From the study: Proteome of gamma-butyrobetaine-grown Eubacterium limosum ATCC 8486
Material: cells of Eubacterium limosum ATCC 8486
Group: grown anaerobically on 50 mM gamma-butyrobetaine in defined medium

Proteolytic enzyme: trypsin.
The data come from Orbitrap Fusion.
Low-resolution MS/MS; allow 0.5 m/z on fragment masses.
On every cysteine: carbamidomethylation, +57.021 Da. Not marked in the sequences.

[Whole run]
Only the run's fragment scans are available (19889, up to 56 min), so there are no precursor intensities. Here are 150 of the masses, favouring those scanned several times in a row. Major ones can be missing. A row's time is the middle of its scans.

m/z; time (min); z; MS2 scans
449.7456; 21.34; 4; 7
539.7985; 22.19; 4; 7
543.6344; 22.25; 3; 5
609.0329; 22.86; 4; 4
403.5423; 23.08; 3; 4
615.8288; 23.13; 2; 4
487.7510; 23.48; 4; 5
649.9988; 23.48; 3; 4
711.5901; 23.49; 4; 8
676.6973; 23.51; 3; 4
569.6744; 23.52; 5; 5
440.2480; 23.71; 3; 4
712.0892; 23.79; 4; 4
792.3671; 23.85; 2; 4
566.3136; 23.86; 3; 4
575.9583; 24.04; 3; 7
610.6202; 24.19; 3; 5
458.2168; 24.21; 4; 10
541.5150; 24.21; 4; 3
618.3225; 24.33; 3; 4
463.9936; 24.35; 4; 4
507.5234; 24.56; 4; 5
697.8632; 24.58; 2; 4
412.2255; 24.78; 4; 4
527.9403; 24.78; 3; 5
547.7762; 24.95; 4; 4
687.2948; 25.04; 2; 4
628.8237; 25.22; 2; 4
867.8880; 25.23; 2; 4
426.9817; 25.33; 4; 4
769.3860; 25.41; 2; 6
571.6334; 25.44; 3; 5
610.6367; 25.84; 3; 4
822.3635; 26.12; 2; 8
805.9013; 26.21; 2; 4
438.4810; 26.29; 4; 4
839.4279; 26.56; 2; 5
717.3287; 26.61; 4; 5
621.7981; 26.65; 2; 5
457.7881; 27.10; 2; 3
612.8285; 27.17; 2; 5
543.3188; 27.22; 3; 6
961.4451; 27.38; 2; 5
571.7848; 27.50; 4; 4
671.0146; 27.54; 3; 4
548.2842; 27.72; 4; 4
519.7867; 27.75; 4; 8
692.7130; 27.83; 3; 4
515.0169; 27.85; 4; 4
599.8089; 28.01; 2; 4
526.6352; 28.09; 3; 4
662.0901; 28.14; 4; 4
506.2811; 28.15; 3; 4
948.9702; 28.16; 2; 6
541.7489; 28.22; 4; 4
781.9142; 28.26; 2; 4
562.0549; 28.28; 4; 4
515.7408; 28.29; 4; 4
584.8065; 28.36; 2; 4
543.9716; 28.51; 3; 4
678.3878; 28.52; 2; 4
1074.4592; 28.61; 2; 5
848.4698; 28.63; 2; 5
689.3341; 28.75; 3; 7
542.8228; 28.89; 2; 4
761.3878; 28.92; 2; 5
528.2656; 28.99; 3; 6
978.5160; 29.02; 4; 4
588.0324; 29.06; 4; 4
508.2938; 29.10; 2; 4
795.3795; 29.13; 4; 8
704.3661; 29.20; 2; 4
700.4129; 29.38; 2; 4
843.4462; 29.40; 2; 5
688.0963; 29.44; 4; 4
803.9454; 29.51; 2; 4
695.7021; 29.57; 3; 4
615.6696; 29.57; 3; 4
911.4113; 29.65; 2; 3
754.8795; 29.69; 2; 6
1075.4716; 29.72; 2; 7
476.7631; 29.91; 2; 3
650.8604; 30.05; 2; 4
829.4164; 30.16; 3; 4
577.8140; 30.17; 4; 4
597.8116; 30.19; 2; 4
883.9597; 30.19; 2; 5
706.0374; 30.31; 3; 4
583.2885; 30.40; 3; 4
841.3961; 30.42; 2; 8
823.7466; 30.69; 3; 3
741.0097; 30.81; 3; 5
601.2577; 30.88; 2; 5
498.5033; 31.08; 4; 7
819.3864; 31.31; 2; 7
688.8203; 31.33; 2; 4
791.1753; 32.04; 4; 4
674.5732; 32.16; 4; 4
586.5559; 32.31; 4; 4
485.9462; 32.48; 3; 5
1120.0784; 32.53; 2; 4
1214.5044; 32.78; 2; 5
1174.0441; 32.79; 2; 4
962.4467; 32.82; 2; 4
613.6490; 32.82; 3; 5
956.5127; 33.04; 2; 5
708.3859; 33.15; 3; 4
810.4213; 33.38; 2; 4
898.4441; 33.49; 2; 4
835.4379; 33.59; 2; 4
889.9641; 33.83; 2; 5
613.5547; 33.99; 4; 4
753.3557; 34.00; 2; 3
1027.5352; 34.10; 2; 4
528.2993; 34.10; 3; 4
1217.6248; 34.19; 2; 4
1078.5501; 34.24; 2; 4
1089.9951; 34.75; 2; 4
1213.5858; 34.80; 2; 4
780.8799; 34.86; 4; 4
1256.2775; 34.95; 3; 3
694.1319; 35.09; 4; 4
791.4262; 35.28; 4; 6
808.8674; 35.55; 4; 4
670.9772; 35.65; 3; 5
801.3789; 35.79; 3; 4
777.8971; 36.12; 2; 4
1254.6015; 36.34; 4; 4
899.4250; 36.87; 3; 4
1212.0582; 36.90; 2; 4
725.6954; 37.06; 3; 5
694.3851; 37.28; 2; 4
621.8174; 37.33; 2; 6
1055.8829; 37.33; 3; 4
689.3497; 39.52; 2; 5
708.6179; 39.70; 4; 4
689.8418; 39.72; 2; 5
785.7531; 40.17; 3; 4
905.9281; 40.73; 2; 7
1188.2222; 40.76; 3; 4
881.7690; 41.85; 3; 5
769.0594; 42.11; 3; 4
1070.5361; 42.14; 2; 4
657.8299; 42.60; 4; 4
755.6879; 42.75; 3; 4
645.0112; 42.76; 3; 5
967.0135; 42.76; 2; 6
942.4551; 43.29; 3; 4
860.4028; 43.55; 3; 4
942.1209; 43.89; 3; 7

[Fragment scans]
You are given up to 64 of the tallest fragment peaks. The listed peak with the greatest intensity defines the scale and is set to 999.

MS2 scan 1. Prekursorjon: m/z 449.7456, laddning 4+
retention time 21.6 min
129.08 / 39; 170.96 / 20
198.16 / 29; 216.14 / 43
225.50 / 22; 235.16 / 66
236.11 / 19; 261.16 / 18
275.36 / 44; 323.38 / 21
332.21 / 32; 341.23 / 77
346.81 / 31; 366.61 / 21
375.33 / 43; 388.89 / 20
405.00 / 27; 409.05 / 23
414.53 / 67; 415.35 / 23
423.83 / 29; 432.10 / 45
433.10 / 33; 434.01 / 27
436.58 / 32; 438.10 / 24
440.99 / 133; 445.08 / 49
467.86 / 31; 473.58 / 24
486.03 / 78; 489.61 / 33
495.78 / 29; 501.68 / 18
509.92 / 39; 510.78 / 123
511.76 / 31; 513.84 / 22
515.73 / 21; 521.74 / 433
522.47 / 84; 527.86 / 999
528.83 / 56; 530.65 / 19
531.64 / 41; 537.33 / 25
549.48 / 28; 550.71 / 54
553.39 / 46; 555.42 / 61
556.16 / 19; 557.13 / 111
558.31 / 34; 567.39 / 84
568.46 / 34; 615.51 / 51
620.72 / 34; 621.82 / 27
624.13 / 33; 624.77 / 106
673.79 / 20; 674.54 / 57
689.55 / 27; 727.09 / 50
Proposed peptides:
#1 SKPHVNIGTIGHVDHGK [near certain]
Peak labels: 216.14 -> b2; 341.23 -> y3; 510.78 -> y10 2+; 521.74 -> y15-H2O 3+; 527.86 -> y15 3+; 549.48 -> b5; 555.42 -> y5; 567.39 -> y11 2+; 624.77 -> y12 2+

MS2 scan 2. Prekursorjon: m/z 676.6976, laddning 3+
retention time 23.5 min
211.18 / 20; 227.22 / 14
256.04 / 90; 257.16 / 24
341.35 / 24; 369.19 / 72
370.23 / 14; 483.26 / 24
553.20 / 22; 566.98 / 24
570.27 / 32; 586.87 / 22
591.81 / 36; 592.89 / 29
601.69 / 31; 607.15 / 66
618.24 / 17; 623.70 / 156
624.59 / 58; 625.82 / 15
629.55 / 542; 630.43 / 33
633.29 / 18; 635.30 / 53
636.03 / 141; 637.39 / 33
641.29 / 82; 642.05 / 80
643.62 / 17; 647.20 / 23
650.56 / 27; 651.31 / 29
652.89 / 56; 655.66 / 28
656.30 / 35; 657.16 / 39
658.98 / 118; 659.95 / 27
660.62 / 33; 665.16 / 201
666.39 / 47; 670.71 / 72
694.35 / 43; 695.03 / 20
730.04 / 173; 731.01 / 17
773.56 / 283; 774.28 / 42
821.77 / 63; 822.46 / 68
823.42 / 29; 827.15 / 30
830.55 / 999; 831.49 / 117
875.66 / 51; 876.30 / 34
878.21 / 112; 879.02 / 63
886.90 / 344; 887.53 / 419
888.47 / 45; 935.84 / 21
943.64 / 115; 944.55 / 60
Proposed peptides:
#1 AAILNSANAAAANTTAKPETK [near certain]
Peak labels: 256.04 -> b3; 369.19 -> b4; 370.23 -> b4 iso1; 483.26 -> b5; 553.20 -> b6-NH3; 570.27 -> b6; 629.55 -> y19 3+; 637.39 -> y13 2+; 641.29 -> b7; 694.35 -> y14 2+; 730.04 -> y15 2+; 773.56 -> y16 2+; 774.28 -> y7; 830.55 -> y17 2+; 878.21 -> y18-H2O 2+ or y18-NH3 2+; 886.90 -> y18 2+; 943.64 -> y19 2+

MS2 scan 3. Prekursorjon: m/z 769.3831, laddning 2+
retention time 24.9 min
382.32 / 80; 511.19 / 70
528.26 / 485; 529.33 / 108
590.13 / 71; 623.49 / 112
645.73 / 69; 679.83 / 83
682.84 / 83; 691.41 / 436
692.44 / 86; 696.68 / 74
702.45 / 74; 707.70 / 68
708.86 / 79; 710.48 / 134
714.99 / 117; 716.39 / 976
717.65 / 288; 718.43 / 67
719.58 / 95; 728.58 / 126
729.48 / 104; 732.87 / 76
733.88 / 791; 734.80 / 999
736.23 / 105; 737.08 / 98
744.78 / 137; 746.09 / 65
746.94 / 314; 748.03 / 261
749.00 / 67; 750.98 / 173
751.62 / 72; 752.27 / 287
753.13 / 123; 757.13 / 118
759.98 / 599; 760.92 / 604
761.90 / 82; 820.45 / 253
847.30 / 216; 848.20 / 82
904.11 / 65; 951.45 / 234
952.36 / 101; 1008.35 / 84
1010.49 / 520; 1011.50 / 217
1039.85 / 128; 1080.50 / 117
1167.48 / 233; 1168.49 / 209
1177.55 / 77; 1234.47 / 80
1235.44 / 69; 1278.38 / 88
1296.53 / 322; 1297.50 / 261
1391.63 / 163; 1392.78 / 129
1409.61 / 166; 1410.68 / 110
Proposed peptides:
#1 KIESEMEYPGNIK [near certain]
Peak labels: 511.19 -> y5-NH3; 528.26 -> y5; 529.33 -> y5 iso1; 691.41 -> y6; 692.44 -> y6 iso1; 759.98 -> precursor-H2O 2+; 820.45 -> y7; 847.30 -> b7; 848.20 -> b7 iso1; 951.45 -> y8; 952.36 -> y8 iso1; 1010.49 -> b8; 1011.50 -> b8 iso1; 1080.50 -> y9; 1167.48 -> y10; 1168.49 -> y10 iso1; 1296.53 -> y11; 1297.50 -> y11 iso1; 1391.63 -> b12; 1392.78 -> b12 iso1; 1409.61 -> y12; 1410.68 -> y12 iso1

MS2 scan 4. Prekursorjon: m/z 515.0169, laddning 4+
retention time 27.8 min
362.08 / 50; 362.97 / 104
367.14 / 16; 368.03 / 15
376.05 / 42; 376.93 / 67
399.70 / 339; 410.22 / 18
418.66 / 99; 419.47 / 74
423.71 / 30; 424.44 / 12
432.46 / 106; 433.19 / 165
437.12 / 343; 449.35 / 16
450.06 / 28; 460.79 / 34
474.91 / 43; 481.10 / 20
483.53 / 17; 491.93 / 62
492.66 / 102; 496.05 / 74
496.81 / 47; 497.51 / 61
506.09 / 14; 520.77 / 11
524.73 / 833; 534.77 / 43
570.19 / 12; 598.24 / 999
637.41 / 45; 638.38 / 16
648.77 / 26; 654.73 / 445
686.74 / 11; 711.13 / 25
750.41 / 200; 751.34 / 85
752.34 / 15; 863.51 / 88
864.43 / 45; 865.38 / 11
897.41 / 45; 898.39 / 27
Proposed peptides:
#1 GGAGHGSLIIFGAEDVSDAKR [very likely]
Peak labels: 362.08 -> b5-H2O; 432.46 -> b10 2+; 437.12 -> b6; 524.73 -> y10 2+; 598.24 -> y11 2+; 637.41 -> b8; 638.38 -> b8 iso1; 654.73 -> y12 2+; 711.13 -> y13 2+; 750.41 -> b9; 751.34 -> b9 iso1; 863.51 -> b10; 864.43 -> b10 iso1

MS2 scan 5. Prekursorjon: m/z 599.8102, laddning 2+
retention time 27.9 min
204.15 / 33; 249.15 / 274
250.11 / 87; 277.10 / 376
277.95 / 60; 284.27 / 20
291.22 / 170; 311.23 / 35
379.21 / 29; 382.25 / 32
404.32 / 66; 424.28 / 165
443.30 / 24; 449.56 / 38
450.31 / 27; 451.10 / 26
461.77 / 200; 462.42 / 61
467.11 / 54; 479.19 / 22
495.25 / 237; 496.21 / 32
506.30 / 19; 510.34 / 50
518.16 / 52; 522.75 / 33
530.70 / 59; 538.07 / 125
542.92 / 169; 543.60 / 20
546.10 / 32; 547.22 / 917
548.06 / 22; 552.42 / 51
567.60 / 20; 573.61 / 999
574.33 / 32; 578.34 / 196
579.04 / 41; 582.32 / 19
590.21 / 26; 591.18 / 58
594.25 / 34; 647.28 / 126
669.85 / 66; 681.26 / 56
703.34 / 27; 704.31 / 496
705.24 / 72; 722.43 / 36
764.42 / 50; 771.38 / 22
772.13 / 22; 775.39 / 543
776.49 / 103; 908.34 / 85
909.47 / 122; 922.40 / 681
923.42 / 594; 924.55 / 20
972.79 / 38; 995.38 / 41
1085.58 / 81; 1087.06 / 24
Proposed peptides:
#1 IYFAGENISGK [near certain]
Peak labels: 204.15 -> y2; 249.15 -> a2; 277.10 -> b2; 291.22 -> y3; 404.32 -> y4; 424.28 -> b3; 461.77 -> y9 2+; 467.11 -> a4; 495.25 -> b4; 496.21 -> b4 iso1; 518.16 -> y5; 552.42 -> b5; 647.28 -> y6; 681.26 -> b6; 704.31 -> y7; 705.24 -> y7 iso1; 775.39 -> y8; 776.49 -> y8 iso1; 908.34 -> b8; 922.40 -> y9; 995.38 -> b9; 1085.58 -> y10

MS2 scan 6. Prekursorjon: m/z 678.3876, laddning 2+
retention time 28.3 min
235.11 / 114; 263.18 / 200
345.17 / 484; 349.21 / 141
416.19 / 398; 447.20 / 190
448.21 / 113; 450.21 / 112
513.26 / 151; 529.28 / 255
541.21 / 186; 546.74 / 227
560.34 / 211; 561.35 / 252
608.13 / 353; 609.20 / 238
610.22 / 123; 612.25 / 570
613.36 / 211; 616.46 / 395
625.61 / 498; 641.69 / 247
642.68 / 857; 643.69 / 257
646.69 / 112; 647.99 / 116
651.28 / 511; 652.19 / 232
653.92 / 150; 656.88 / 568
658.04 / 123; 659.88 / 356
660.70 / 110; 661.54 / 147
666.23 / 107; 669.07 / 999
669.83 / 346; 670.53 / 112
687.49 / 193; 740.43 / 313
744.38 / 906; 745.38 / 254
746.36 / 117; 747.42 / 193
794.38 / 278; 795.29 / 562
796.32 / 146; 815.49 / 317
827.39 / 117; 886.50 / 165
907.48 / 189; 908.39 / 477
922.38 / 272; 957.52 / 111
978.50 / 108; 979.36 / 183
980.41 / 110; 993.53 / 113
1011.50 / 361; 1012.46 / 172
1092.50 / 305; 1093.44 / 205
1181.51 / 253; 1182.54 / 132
Proposed peptides:
#1 VAVEAAAGASIAGIR [near certain]
Peak labels: 345.17 -> y3; 416.19 -> y4; 513.26 -> a6; 529.28 -> y5; 541.21 -> b6; 612.25 -> b7; 613.36 -> b7 iso1; 616.46 -> y6; 651.28 -> b8-H2O; 652.19 -> b8-H2O iso1; 687.49 -> y7; 740.43 -> b9; 744.38 -> y8; 745.38 -> y8 iso1; 815.49 -> y9; 827.39 -> b10; 886.50 -> y10; 922.38 -> b11-H2O; 957.52 -> y11; 993.53 -> b12-H2O; 1011.50 -> b12; 1012.46 -> b12 iso1; 1181.51 -> b14; 1182.54 -> b14 iso1

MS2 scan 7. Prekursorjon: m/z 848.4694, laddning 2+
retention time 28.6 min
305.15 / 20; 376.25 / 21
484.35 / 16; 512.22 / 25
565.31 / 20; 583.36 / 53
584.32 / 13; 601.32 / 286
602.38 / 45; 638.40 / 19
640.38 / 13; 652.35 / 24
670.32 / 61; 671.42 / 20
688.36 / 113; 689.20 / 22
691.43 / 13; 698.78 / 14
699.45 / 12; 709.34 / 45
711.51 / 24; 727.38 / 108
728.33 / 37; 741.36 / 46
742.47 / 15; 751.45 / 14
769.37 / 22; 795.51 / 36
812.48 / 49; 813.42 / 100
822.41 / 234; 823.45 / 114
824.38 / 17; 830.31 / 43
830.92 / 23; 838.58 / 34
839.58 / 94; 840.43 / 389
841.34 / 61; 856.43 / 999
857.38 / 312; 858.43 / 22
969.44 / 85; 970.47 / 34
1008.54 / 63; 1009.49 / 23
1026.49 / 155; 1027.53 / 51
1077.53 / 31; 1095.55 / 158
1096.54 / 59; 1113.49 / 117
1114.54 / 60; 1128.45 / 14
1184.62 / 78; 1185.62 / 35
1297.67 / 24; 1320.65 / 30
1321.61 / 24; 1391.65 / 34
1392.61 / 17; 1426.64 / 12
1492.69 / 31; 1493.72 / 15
Proposed peptides:
#1 EAVVLASGLPASPGAATGK [near certain]
Peak labels: 305.15 -> y3; 376.25 -> y4; 512.22 -> b5; 565.31 -> b6-H2O; 583.36 -> b6; 601.32 -> y7; 602.38 -> y7 iso1; 652.35 -> b7-H2O; 688.36 -> y8; 689.20 -> y8 iso1; 709.34 -> b8-H2O; 727.38 -> b8; 728.33 -> b8 iso1; 741.36 -> y9-H2O; 742.47 -> y9-H2O iso1; 812.48 -> a9; 822.41 -> b9-H2O; 823.45 -> b9-H2O iso1; 839.58 -> precursor-H2O 2+; 840.43 -> b9; 841.34 -> b9 iso1; 856.43 -> y10; 857.38 -> y10 iso1; 969.44 -> y11; 970.47 -> y11 iso1; 1026.49 -> y12; 1027.53 -> y12 iso1; 1077.53 -> b12-H2O; 1095.55 -> b12; 1113.49 -> y13; 1114.54 -> y13 iso1; 1184.62 -> y14; 1185.62 -> y14 iso1; 1297.67 -> y15; 1320.65 -> b15; 1321.61 -> b15 iso1; 1391.65 -> b16; 1392.61 -> b16 iso1; 1492.69 -> b17; 1493.72 -> b17 iso1

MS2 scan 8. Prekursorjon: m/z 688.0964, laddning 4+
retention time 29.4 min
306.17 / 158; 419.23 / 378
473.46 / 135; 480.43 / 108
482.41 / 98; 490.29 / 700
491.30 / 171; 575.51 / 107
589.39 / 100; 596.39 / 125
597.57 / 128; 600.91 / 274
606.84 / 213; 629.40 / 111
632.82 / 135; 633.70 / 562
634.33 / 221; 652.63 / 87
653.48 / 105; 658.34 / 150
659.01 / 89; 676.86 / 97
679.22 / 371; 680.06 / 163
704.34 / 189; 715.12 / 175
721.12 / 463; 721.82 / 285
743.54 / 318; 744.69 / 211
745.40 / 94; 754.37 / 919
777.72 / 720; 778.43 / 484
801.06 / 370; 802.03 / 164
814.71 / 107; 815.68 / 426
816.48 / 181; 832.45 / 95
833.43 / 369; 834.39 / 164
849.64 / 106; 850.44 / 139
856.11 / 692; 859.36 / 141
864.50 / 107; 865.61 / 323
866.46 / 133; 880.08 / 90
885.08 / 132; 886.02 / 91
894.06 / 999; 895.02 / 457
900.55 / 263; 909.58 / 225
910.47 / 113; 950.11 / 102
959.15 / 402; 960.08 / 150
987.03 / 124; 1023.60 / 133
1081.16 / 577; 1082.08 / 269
Proposed peptides:
#1 IALTHAGISVGEDGGSHQSVEDVALMR [near certain]
Peak labels: 306.17 -> y2; 419.23 -> y3; 482.41 -> b10 2+; 490.29 -> y4; 491.30 -> y4 iso1; 575.51 -> b12 2+; 589.39 -> y5; 632.82 -> b13 2+; 704.34 -> y6; 715.12 -> y13 2+ or y21 3+; 721.12 -> b22 3+; 743.54 -> y14 2+; 754.37 -> b23 3+; 777.72 -> b24 3+ or b8; 801.06 -> y15 2+; 815.68 -> b25 3+; 833.43 -> y7; 834.39 -> y7 iso1; 856.11 -> y25 3+; 864.50 -> b9; 865.61 -> y16 2+; 894.06 -> y17 2+; 900.55 -> b19-H2O 2+; 909.58 -> b19 2+; 950.11 -> b20-H2O 2+; 959.15 -> b20 2+; 987.03 -> y19 2+; 1023.60 -> b21 2+; 1081.16 -> b22 2+

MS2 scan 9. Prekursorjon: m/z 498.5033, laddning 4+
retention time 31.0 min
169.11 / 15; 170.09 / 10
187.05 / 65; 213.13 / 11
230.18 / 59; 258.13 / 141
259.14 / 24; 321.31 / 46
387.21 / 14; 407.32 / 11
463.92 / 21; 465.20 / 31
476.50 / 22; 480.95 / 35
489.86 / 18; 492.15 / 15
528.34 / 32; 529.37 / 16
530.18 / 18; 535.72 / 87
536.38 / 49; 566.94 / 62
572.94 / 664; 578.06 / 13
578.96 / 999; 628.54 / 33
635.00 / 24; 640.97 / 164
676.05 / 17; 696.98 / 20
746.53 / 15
Proposed peptides:
#1 AWELVHTVELGDIEDHK [near certain]
Peak labels: 230.18 -> a2; 258.13 -> b2; 321.31 -> y5 2+; 463.92 -> y8 2+; 465.20 -> y12 3+; 535.72 -> y14 3+; 572.94 -> y15-H2O 3+; 578.96 -> y15 3+; 628.54 -> y11 2+; 640.97 -> y16 3+; 696.98 -> y12 2+

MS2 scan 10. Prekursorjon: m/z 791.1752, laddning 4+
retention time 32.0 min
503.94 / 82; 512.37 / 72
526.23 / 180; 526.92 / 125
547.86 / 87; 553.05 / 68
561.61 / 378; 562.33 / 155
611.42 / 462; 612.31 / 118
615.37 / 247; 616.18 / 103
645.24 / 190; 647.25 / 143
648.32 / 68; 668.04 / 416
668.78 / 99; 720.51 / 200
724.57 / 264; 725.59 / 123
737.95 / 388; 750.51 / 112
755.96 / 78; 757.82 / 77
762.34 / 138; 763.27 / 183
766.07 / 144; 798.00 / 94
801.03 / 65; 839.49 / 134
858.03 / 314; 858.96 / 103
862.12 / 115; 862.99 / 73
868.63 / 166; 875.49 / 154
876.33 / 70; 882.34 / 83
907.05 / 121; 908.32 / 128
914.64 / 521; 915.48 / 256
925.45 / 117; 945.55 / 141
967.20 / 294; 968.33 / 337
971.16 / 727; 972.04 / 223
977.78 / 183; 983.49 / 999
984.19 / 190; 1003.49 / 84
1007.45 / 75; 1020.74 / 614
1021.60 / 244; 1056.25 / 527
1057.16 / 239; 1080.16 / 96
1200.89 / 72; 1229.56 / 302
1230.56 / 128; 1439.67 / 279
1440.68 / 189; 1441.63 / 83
Proposed peptides:
#1 TLNDDKNIHAVLIFKPLPEQLDEEEIK [near certain]
Peak labels: 526.23 -> b9 2+; 561.61 -> b10 2+; 611.42 -> b11 2+; 615.37 -> y10 2+; 645.24 -> b17 3+; 647.25 -> y5; 648.32 -> y5 iso1; 668.04 -> b12 2+; 720.51 -> y12 2+ or b19 3+; 724.57 -> b13 2+; 762.34 -> y6; 763.27 -> b20 3+; 798.00 -> b14 2+; 801.03 -> b21 3+; 858.03 -> y14 2+; 862.12 -> b15 2+; 868.63 -> y22 3+; 875.49 -> y7; 876.33 -> y7 iso1; 882.34 -> b23 3+; 907.05 -> y23 3+; 914.64 -> y15 2+; 925.45 -> b24 3+; 967.20 -> b17 2+; 968.33 -> b25 3+; 971.16 -> y16 2+; 983.49 -> y25 3+; 1003.49 -> y8; 1020.74 -> y17 2+; 1056.25 -> y18 2+; 1080.16 -> b19 2+; 1200.89 -> b21 2+; 1229.56 -> y10; 1230.56 -> y10 iso1; 1439.67 -> y12; 1440.68 -> y12 iso1

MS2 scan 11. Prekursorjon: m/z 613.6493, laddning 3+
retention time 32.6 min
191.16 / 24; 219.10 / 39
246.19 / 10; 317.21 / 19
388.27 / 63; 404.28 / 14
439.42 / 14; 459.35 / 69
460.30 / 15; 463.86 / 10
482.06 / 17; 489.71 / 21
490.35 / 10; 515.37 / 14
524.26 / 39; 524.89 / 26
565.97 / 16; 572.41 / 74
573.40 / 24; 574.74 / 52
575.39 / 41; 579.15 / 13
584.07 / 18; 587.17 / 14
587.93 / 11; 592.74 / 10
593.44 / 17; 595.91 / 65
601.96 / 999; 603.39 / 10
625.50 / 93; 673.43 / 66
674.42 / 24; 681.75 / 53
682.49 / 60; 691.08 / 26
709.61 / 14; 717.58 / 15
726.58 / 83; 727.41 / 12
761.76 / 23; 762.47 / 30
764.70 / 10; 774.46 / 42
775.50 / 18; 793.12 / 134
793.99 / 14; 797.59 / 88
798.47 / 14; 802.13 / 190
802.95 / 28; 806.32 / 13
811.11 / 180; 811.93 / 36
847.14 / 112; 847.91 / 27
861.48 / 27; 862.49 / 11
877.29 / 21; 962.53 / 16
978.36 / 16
Proposed peptides:
#1 AFGGADTWATSTTIAAAVK [near certain]
Peak labels: 191.16 -> a2; 219.10 -> b2; 388.27 -> y4; 459.35 -> y5; 460.30 -> y5 iso1; 489.71 -> b10 2+; 524.26 -> b11-H2O 2+; 572.41 -> y6; 573.40 -> y6 iso1; 574.74 -> b12-H2O 2+; 625.50 -> b13-H2O 2+; 673.43 -> y7; 674.42 -> y7 iso1; 691.08 -> b14 2+; 726.58 -> b15 2+; 774.46 -> y8; 775.50 -> y8 iso1; 797.59 -> b17 2+; 802.13 -> y17-H2O 2+; 811.11 -> y17 2+; 847.14 -> b18 2+; 861.48 -> y9; 862.49 -> y9 iso1; 877.29 -> b9

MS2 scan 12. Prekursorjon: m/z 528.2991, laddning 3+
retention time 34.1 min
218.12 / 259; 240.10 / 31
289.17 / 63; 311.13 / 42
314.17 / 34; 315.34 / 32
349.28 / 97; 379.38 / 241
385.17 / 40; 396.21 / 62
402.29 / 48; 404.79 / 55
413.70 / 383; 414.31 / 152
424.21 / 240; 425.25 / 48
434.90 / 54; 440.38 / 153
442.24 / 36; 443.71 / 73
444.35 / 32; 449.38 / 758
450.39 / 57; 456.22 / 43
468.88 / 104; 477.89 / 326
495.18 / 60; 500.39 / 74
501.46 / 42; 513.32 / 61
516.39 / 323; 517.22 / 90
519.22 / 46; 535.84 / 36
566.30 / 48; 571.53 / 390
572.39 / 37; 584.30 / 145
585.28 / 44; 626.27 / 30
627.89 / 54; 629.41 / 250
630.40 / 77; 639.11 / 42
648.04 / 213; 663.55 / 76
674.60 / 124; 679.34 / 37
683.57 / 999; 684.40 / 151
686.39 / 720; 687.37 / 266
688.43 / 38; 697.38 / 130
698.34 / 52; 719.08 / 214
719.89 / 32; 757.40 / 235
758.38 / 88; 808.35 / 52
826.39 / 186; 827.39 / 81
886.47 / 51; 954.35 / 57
Proposed peptides:
#1 EQAIAALEAGINIAAK [near certain]
Peak labels: 218.12 -> y2; 240.10 -> b2-H2O; 289.17 -> y3; 311.13 -> b3-H2O; 349.28 -> b7 2+; 379.38 -> y8 2+; 402.29 -> y4; 413.70 -> b8 2+; 424.21 -> b4-H2O; 440.38 -> b9-H2O 2+; 442.24 -> b4; 443.71 -> y9 2+; 449.38 -> b9 2+; 468.88 -> b10-H2O 2+; 477.89 -> b10 2+; 500.39 -> y10 2+; 513.32 -> b5; 516.39 -> y5; 517.22 -> y5 iso1; 535.84 -> y11 2+; 566.30 -> b6-H2O; 571.53 -> y12 2+; 584.30 -> b6; 585.28 -> b6 iso1; 627.89 -> y13 2+; 629.41 -> y6; 630.40 -> y6 iso1; 648.04 -> b13 2+; 663.55 -> y14 2+; 674.60 -> b14-H2O 2+; 679.34 -> b7-H2O; 683.57 -> b14 2+; 686.39 -> y7; 687.37 -> y7 iso1; 697.38 -> b7; 698.34 -> b7 iso1; 719.08 -> b15 2+ or y15-NH3 2+; 757.40 -> y8; 758.38 -> y8 iso1; 826.39 -> b8; 827.39 -> b8 iso1; 886.47 -> y9

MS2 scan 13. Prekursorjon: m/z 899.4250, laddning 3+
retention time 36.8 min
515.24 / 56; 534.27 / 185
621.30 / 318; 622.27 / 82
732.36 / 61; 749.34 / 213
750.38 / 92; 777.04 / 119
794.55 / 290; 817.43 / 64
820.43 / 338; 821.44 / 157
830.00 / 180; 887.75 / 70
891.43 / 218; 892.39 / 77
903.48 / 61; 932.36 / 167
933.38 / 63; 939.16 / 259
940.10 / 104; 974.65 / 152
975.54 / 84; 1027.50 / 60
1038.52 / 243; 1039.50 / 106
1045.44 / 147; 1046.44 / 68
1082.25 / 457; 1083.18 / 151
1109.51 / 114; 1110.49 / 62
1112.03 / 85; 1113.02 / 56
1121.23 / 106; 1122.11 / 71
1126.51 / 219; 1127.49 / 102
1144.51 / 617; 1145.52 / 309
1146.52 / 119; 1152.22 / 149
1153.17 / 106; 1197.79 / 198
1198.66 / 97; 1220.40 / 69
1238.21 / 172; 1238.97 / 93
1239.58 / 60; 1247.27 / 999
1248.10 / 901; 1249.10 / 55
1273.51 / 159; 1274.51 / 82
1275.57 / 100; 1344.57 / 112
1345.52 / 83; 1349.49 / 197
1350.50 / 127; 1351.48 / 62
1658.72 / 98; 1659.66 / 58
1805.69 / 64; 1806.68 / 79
Proposed peptides:
#1 AGLTIDDMDLVEANEAFAAQSCAVGK [near certain]
Peak labels: 534.27 -> y5; 621.30 -> y6; 622.27 -> y6 iso1; 732.36 -> y7-NH3; 749.34 -> y7; 750.38 -> y7 iso1; 777.04 -> y15 2+; 794.55 -> b15 2+; 817.43 -> b8; 820.43 -> y8; 821.44 -> y8 iso1; 830.00 -> b16 2+; 891.43 -> y9; 892.39 -> y9 iso1; 903.48 -> b17 2+; 932.36 -> b9; 933.38 -> b9 iso1; 939.16 -> b18 2+; 974.65 -> b19 2+; 1027.50 -> b10-H2O; 1038.52 -> y10; 1039.50 -> y10 iso1; 1045.44 -> b10; 1046.44 -> b10 iso1; 1082.25 -> b21 2+; 1109.51 -> y11; 1110.49 -> y11 iso1; 1112.03 -> y21-H2O 2+; 1121.23 -> y21 2+; 1126.51 -> b11-H2O; 1127.49 -> b11-H2O iso1; 1144.51 -> b11; 1145.52 -> b11 iso1; 1197.79 -> b23 2+; 1238.21 -> b24-H2O 2+; 1247.27 -> b24 2+; 1273.51 -> b12; 1274.51 -> b12 iso1; 1275.57 -> b25 2+ or y24-H2O 2+; 1344.57 -> b13; 1345.52 -> b13 iso1; 1658.72 -> b16; 1659.66 -> b16 iso1; 1805.69 -> b17; 1806.68 -> b17 iso1

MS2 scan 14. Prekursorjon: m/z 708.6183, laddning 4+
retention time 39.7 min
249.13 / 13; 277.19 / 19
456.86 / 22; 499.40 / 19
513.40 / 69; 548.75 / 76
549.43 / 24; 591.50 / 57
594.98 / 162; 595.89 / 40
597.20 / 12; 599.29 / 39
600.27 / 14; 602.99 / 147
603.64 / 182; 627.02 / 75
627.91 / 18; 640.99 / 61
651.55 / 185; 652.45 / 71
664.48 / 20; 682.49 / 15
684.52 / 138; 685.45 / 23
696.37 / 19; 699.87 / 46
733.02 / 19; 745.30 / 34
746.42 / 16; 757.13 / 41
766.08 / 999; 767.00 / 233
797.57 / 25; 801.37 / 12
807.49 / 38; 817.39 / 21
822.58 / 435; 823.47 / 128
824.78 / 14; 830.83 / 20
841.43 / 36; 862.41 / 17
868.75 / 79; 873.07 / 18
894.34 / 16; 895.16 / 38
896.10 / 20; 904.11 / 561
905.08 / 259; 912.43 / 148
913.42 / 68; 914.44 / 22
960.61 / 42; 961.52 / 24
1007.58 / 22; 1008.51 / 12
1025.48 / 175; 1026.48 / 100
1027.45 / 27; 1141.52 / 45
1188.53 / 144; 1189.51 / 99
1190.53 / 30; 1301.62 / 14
Proposed peptides:
#1 LDLAGELEAIYLYDAHVQATDNVVAK [near certain]
Peak labels: 548.75 -> y15 3+; 591.50 -> y11 2+; 594.98 -> b11 2+; 599.29 -> b6; 600.27 -> b6 iso1; 602.99 -> y16 3+; 627.02 -> y12 2+; 651.55 -> b12 2+; 664.48 -> y18 3+; 684.52 -> y13 2+; 766.08 -> y14 2+; 817.39 -> y8; 822.58 -> y15 2+; 841.43 -> b8; 904.11 -> y16 2+; 912.43 -> b9; 913.42 -> b9 iso1; 960.61 -> y17 2+; 1007.58 -> b10-H2O; 1008.51 -> b10-H2O iso1; 1025.48 -> b10; 1026.48 -> b10 iso1; 1188.53 -> b11; 1189.51 -> b11 iso1

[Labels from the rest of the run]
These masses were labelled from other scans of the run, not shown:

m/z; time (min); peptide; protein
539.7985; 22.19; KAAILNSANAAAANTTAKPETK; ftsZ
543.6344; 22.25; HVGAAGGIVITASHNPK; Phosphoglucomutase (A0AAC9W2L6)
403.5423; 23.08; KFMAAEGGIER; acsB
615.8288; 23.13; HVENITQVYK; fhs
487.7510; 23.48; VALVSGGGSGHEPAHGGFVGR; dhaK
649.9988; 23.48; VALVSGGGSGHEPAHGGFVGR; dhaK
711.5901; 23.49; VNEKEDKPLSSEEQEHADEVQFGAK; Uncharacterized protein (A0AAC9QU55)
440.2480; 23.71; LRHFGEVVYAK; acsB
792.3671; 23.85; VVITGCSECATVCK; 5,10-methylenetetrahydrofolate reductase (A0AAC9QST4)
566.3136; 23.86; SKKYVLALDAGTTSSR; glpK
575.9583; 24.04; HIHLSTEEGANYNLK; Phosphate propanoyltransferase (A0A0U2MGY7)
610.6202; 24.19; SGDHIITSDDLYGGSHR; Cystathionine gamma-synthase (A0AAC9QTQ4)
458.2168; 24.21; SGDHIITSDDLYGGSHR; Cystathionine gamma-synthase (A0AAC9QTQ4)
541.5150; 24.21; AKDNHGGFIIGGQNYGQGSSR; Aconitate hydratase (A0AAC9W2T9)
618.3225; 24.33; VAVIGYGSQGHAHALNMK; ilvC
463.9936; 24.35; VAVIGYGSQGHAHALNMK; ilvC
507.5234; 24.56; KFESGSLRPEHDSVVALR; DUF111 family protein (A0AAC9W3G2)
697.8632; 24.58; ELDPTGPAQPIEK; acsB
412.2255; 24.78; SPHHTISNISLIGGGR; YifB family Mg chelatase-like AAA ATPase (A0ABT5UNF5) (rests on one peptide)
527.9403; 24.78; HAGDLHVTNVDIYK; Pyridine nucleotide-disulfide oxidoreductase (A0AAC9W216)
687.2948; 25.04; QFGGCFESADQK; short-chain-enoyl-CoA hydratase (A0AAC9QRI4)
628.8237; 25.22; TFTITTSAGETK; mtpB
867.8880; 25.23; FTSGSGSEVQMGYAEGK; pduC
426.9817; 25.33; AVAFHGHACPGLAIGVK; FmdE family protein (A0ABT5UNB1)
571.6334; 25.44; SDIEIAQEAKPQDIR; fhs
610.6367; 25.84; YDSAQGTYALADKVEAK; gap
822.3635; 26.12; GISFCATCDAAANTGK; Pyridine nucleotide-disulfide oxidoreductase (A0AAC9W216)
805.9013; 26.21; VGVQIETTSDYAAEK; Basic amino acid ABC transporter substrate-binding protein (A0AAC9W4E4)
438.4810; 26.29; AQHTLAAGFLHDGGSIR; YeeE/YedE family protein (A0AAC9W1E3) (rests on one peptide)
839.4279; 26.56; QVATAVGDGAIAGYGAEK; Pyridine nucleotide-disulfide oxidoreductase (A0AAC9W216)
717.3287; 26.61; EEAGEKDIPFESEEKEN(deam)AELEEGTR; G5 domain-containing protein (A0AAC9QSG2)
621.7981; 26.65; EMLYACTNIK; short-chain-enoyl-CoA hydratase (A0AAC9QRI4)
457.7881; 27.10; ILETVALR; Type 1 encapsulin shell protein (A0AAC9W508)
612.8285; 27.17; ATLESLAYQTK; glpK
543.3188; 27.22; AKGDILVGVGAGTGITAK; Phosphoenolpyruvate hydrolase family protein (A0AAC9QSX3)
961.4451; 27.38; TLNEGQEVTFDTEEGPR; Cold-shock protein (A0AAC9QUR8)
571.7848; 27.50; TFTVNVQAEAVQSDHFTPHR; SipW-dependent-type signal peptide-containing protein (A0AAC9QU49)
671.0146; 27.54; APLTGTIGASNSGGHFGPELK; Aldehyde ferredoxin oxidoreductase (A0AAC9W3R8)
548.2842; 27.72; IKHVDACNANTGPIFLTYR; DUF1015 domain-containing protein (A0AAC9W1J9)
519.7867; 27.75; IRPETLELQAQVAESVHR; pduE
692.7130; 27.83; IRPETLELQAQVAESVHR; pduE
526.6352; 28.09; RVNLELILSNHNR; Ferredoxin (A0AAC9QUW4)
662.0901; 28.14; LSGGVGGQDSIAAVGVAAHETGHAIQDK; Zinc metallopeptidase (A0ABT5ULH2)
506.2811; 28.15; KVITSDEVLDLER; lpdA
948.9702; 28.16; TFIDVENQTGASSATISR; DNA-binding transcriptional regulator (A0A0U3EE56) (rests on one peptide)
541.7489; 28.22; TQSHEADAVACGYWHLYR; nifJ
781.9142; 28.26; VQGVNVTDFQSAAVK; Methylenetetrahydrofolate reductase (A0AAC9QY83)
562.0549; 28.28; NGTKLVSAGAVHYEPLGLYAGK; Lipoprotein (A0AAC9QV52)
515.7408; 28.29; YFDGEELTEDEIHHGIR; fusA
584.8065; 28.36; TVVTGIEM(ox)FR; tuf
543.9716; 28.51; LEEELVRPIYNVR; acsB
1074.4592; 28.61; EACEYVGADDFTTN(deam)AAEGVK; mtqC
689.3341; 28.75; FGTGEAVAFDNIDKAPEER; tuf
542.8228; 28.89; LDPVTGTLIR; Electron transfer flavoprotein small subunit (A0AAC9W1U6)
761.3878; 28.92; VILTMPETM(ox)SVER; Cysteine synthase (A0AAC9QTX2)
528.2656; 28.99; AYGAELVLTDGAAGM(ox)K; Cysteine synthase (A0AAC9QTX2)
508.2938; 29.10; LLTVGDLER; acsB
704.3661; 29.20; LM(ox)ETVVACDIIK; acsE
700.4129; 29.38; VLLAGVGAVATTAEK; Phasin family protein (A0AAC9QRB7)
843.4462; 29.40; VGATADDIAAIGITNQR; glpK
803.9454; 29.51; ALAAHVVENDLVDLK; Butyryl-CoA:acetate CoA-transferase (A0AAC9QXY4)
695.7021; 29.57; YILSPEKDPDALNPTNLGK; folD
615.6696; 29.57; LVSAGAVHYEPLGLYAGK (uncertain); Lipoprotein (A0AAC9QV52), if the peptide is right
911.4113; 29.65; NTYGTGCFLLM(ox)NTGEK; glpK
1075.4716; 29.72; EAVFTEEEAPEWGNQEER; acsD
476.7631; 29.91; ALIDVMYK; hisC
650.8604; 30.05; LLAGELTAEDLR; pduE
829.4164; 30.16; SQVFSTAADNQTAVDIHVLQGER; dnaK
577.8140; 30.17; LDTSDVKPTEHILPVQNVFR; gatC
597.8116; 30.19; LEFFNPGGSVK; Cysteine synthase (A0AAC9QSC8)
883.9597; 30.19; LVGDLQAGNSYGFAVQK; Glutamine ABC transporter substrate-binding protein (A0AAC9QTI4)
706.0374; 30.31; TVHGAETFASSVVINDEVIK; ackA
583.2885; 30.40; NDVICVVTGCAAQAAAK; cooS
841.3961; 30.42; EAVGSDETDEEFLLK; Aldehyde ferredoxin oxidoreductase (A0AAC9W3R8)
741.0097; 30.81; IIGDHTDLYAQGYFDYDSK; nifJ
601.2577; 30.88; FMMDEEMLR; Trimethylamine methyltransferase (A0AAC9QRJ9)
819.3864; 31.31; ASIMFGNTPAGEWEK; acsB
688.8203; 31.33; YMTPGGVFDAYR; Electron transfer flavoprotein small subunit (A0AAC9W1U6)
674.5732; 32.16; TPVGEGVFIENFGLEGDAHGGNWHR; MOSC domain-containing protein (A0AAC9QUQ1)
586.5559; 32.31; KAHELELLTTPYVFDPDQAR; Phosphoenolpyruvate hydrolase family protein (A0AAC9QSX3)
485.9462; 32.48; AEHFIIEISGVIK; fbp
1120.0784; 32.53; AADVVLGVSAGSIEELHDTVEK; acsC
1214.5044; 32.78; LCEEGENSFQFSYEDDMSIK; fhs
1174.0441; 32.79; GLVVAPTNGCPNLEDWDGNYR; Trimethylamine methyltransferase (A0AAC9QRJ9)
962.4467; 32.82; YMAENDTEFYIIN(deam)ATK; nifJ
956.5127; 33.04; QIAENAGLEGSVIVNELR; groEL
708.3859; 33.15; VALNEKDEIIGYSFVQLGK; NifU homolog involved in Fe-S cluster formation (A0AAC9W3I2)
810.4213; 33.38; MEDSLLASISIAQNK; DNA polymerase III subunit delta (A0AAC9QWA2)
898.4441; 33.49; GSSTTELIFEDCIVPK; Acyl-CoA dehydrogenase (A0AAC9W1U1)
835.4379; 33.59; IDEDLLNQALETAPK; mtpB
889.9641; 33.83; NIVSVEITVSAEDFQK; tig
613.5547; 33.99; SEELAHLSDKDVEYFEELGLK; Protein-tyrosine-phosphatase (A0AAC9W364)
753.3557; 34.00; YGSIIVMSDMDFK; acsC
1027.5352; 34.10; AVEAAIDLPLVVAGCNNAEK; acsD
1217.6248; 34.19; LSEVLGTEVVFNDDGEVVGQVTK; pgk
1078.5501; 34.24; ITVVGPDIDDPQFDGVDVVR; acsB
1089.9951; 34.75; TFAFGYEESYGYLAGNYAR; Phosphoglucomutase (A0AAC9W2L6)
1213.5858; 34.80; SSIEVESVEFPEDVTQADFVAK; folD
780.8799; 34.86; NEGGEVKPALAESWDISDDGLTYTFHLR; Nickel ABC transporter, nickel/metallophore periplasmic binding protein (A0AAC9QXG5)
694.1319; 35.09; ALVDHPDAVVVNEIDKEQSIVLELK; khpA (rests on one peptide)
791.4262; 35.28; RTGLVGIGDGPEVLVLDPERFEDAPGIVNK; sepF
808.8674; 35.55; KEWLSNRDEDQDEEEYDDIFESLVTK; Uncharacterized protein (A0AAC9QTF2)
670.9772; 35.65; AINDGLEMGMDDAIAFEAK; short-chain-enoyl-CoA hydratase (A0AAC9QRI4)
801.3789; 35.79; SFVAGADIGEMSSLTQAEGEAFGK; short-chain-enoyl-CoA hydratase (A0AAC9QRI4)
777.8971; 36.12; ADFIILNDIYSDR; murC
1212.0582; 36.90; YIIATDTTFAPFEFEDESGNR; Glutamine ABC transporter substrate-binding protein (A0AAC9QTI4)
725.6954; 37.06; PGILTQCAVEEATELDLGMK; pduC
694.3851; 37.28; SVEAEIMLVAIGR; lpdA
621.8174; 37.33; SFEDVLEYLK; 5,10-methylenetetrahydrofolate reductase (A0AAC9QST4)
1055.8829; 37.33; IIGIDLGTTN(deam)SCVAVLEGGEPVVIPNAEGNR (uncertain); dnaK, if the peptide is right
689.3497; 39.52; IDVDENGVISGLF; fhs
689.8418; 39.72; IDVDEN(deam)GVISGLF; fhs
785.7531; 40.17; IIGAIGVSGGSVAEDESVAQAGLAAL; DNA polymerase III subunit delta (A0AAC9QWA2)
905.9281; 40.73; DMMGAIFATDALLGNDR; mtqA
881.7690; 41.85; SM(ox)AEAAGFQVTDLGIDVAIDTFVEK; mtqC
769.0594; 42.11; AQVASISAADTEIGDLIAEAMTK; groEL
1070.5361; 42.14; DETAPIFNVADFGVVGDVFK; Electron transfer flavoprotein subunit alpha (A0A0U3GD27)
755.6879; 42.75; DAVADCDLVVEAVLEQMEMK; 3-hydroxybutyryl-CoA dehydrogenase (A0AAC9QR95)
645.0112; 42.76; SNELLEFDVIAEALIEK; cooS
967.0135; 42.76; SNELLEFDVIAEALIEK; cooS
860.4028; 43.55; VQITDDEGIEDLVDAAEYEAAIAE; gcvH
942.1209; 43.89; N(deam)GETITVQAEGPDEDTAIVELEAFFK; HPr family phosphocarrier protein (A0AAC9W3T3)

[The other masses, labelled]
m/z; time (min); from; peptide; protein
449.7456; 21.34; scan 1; SKPHVNIGTIGHVDHGK; tuf
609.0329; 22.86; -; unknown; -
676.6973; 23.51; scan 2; AAILNSANAAAANTTAKPETK; ftsZ
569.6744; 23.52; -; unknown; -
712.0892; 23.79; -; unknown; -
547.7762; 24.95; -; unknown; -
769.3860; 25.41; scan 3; KIESEMEYPGNIK; rny
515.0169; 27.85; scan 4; GGAGHGSLIIFGAEDVSDAKR; pduB
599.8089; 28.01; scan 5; IYFAGENISGK; pgi
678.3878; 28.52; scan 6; VAVEAAAGASIAGIR; Indolepyruvate oxidoreductase subunit IorA (A0AAC9W4A9)
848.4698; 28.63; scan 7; EAVVLASGLPASPGAATGK; Pyruvate, phosphate dikinase (A0AAC9QWD3)
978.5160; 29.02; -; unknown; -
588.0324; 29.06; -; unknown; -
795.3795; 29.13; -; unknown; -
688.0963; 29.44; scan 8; IALTHAGISVGEDGGSHQSVEDVALMR; Transketolase (A0AAC9W2G8)
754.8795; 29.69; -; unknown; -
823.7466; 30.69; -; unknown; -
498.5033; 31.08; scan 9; AWELVHTVELGDIEDHK; acsB
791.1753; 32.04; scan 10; TLNDDKNIHAVLIFKPLPEQLDEEEIK; folD
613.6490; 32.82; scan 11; AFGGADTWATSTTIAAAVK; Electron transfer flavoprotein small subunit (A0AAC9W1U6)
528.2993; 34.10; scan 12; EQAIAALEAGINIAAK; cobT
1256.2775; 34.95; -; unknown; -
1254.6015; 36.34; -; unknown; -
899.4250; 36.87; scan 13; AGLTIDDMDLVEANEAFAAQSCAVGK; Acetyl-CoA acetyltransferase (A0AAC9QRC8)
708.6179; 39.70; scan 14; LDLAGELEAIYLYDAHVQATDNVVAK; Ubiquinone biosynthesis protein COQ7 (A0AAC9W4S5)
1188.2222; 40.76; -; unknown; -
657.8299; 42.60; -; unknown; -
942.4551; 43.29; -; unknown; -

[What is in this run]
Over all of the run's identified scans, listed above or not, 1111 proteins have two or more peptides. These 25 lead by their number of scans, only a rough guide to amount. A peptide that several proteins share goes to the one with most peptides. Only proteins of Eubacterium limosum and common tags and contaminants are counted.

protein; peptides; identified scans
Cysteine synthase (B2M23_08270, A0AAC9QTX2); 40; 644
Trimethylamine methyltransferase (B2M23_02255, A0AAC9QRJ9); 27; 393
Electron transfer flavoprotein small subunit (B2M23_01175, A0AAC9W1U6); 17; 313
Acetyl-CoA decarbonylase/synthase complex subunit gamma (acsC, A0AAC9W2C6); 24; 271
Acetyl-CoA decarbonylase/synthase complex subunit delta (acsD, A0AAC9QTQ6); 16; 223
Lipoprotein (B2M23_12520, A0AAC9QV52); 17; 216
Carbon monoxide dehydrogenase (acsE, A0A0U3EME7); 21; 215
Formate--tetrahydrofolate ligase (fhs, A0AAC9QSG9); 25; 214
CO-methylating acetyl-CoA synthase (acsB, A0AAC9W319); 33; 208
Acyl-CoA dehydrogenase (B2M23_01180, A0AAC9W1U1); 24; 203
Elongation factor Tu (tuf, A0AAC9QSY0); 24; 179
Chaperonin GroEL (groEL, A0AAC9W3R0); 25; 162
Carbon monoxide dehydrogenase (cooS, A0AAC9W304); 26; 161
3-hydroxybutyryl-CoA dehydrogenase (B2M23_01185, A0AAC9QR95); 10; 146
Quaternary-amine-specific corrinoid protein (mtqC, P0DX07); 7; 143
Pyruvate:ferredoxin oxidoreductase (nifJ, A0AAC9W427); 47; 123
Methylcorrinoid:tetrahydrofolate methyltransferase (mtqA, P0DX08); 11; 112
Aldehyde ferredoxin oxidoreductase (B2M23_16025, A0AAC9W3R8); 32; 102
short-chain-enoyl-CoA hydratase (B2M23_01190, A0AAC9QRI4); 16; 102
cysteine-S-conjugate beta-lyase (B2M23_08260, A0AAC9W309); 16; 100
Glycerol kinase (glpK, A0AAC9W3D5); 18; 99
Cystathionine gamma-synthase (B2M23_08265, A0AAC9QTQ4); 9; 91
Acetyl-CoA acetyltransferase (B2M23_01195, A0AAC9QRC8); 20; 88
Response regulator SirA (B2M23_03320, A0AAC9QRZ5); 3; 88
Pyruvate, phosphate dikinase (B2M23_15665, A0AAC9QWD3); 40; 83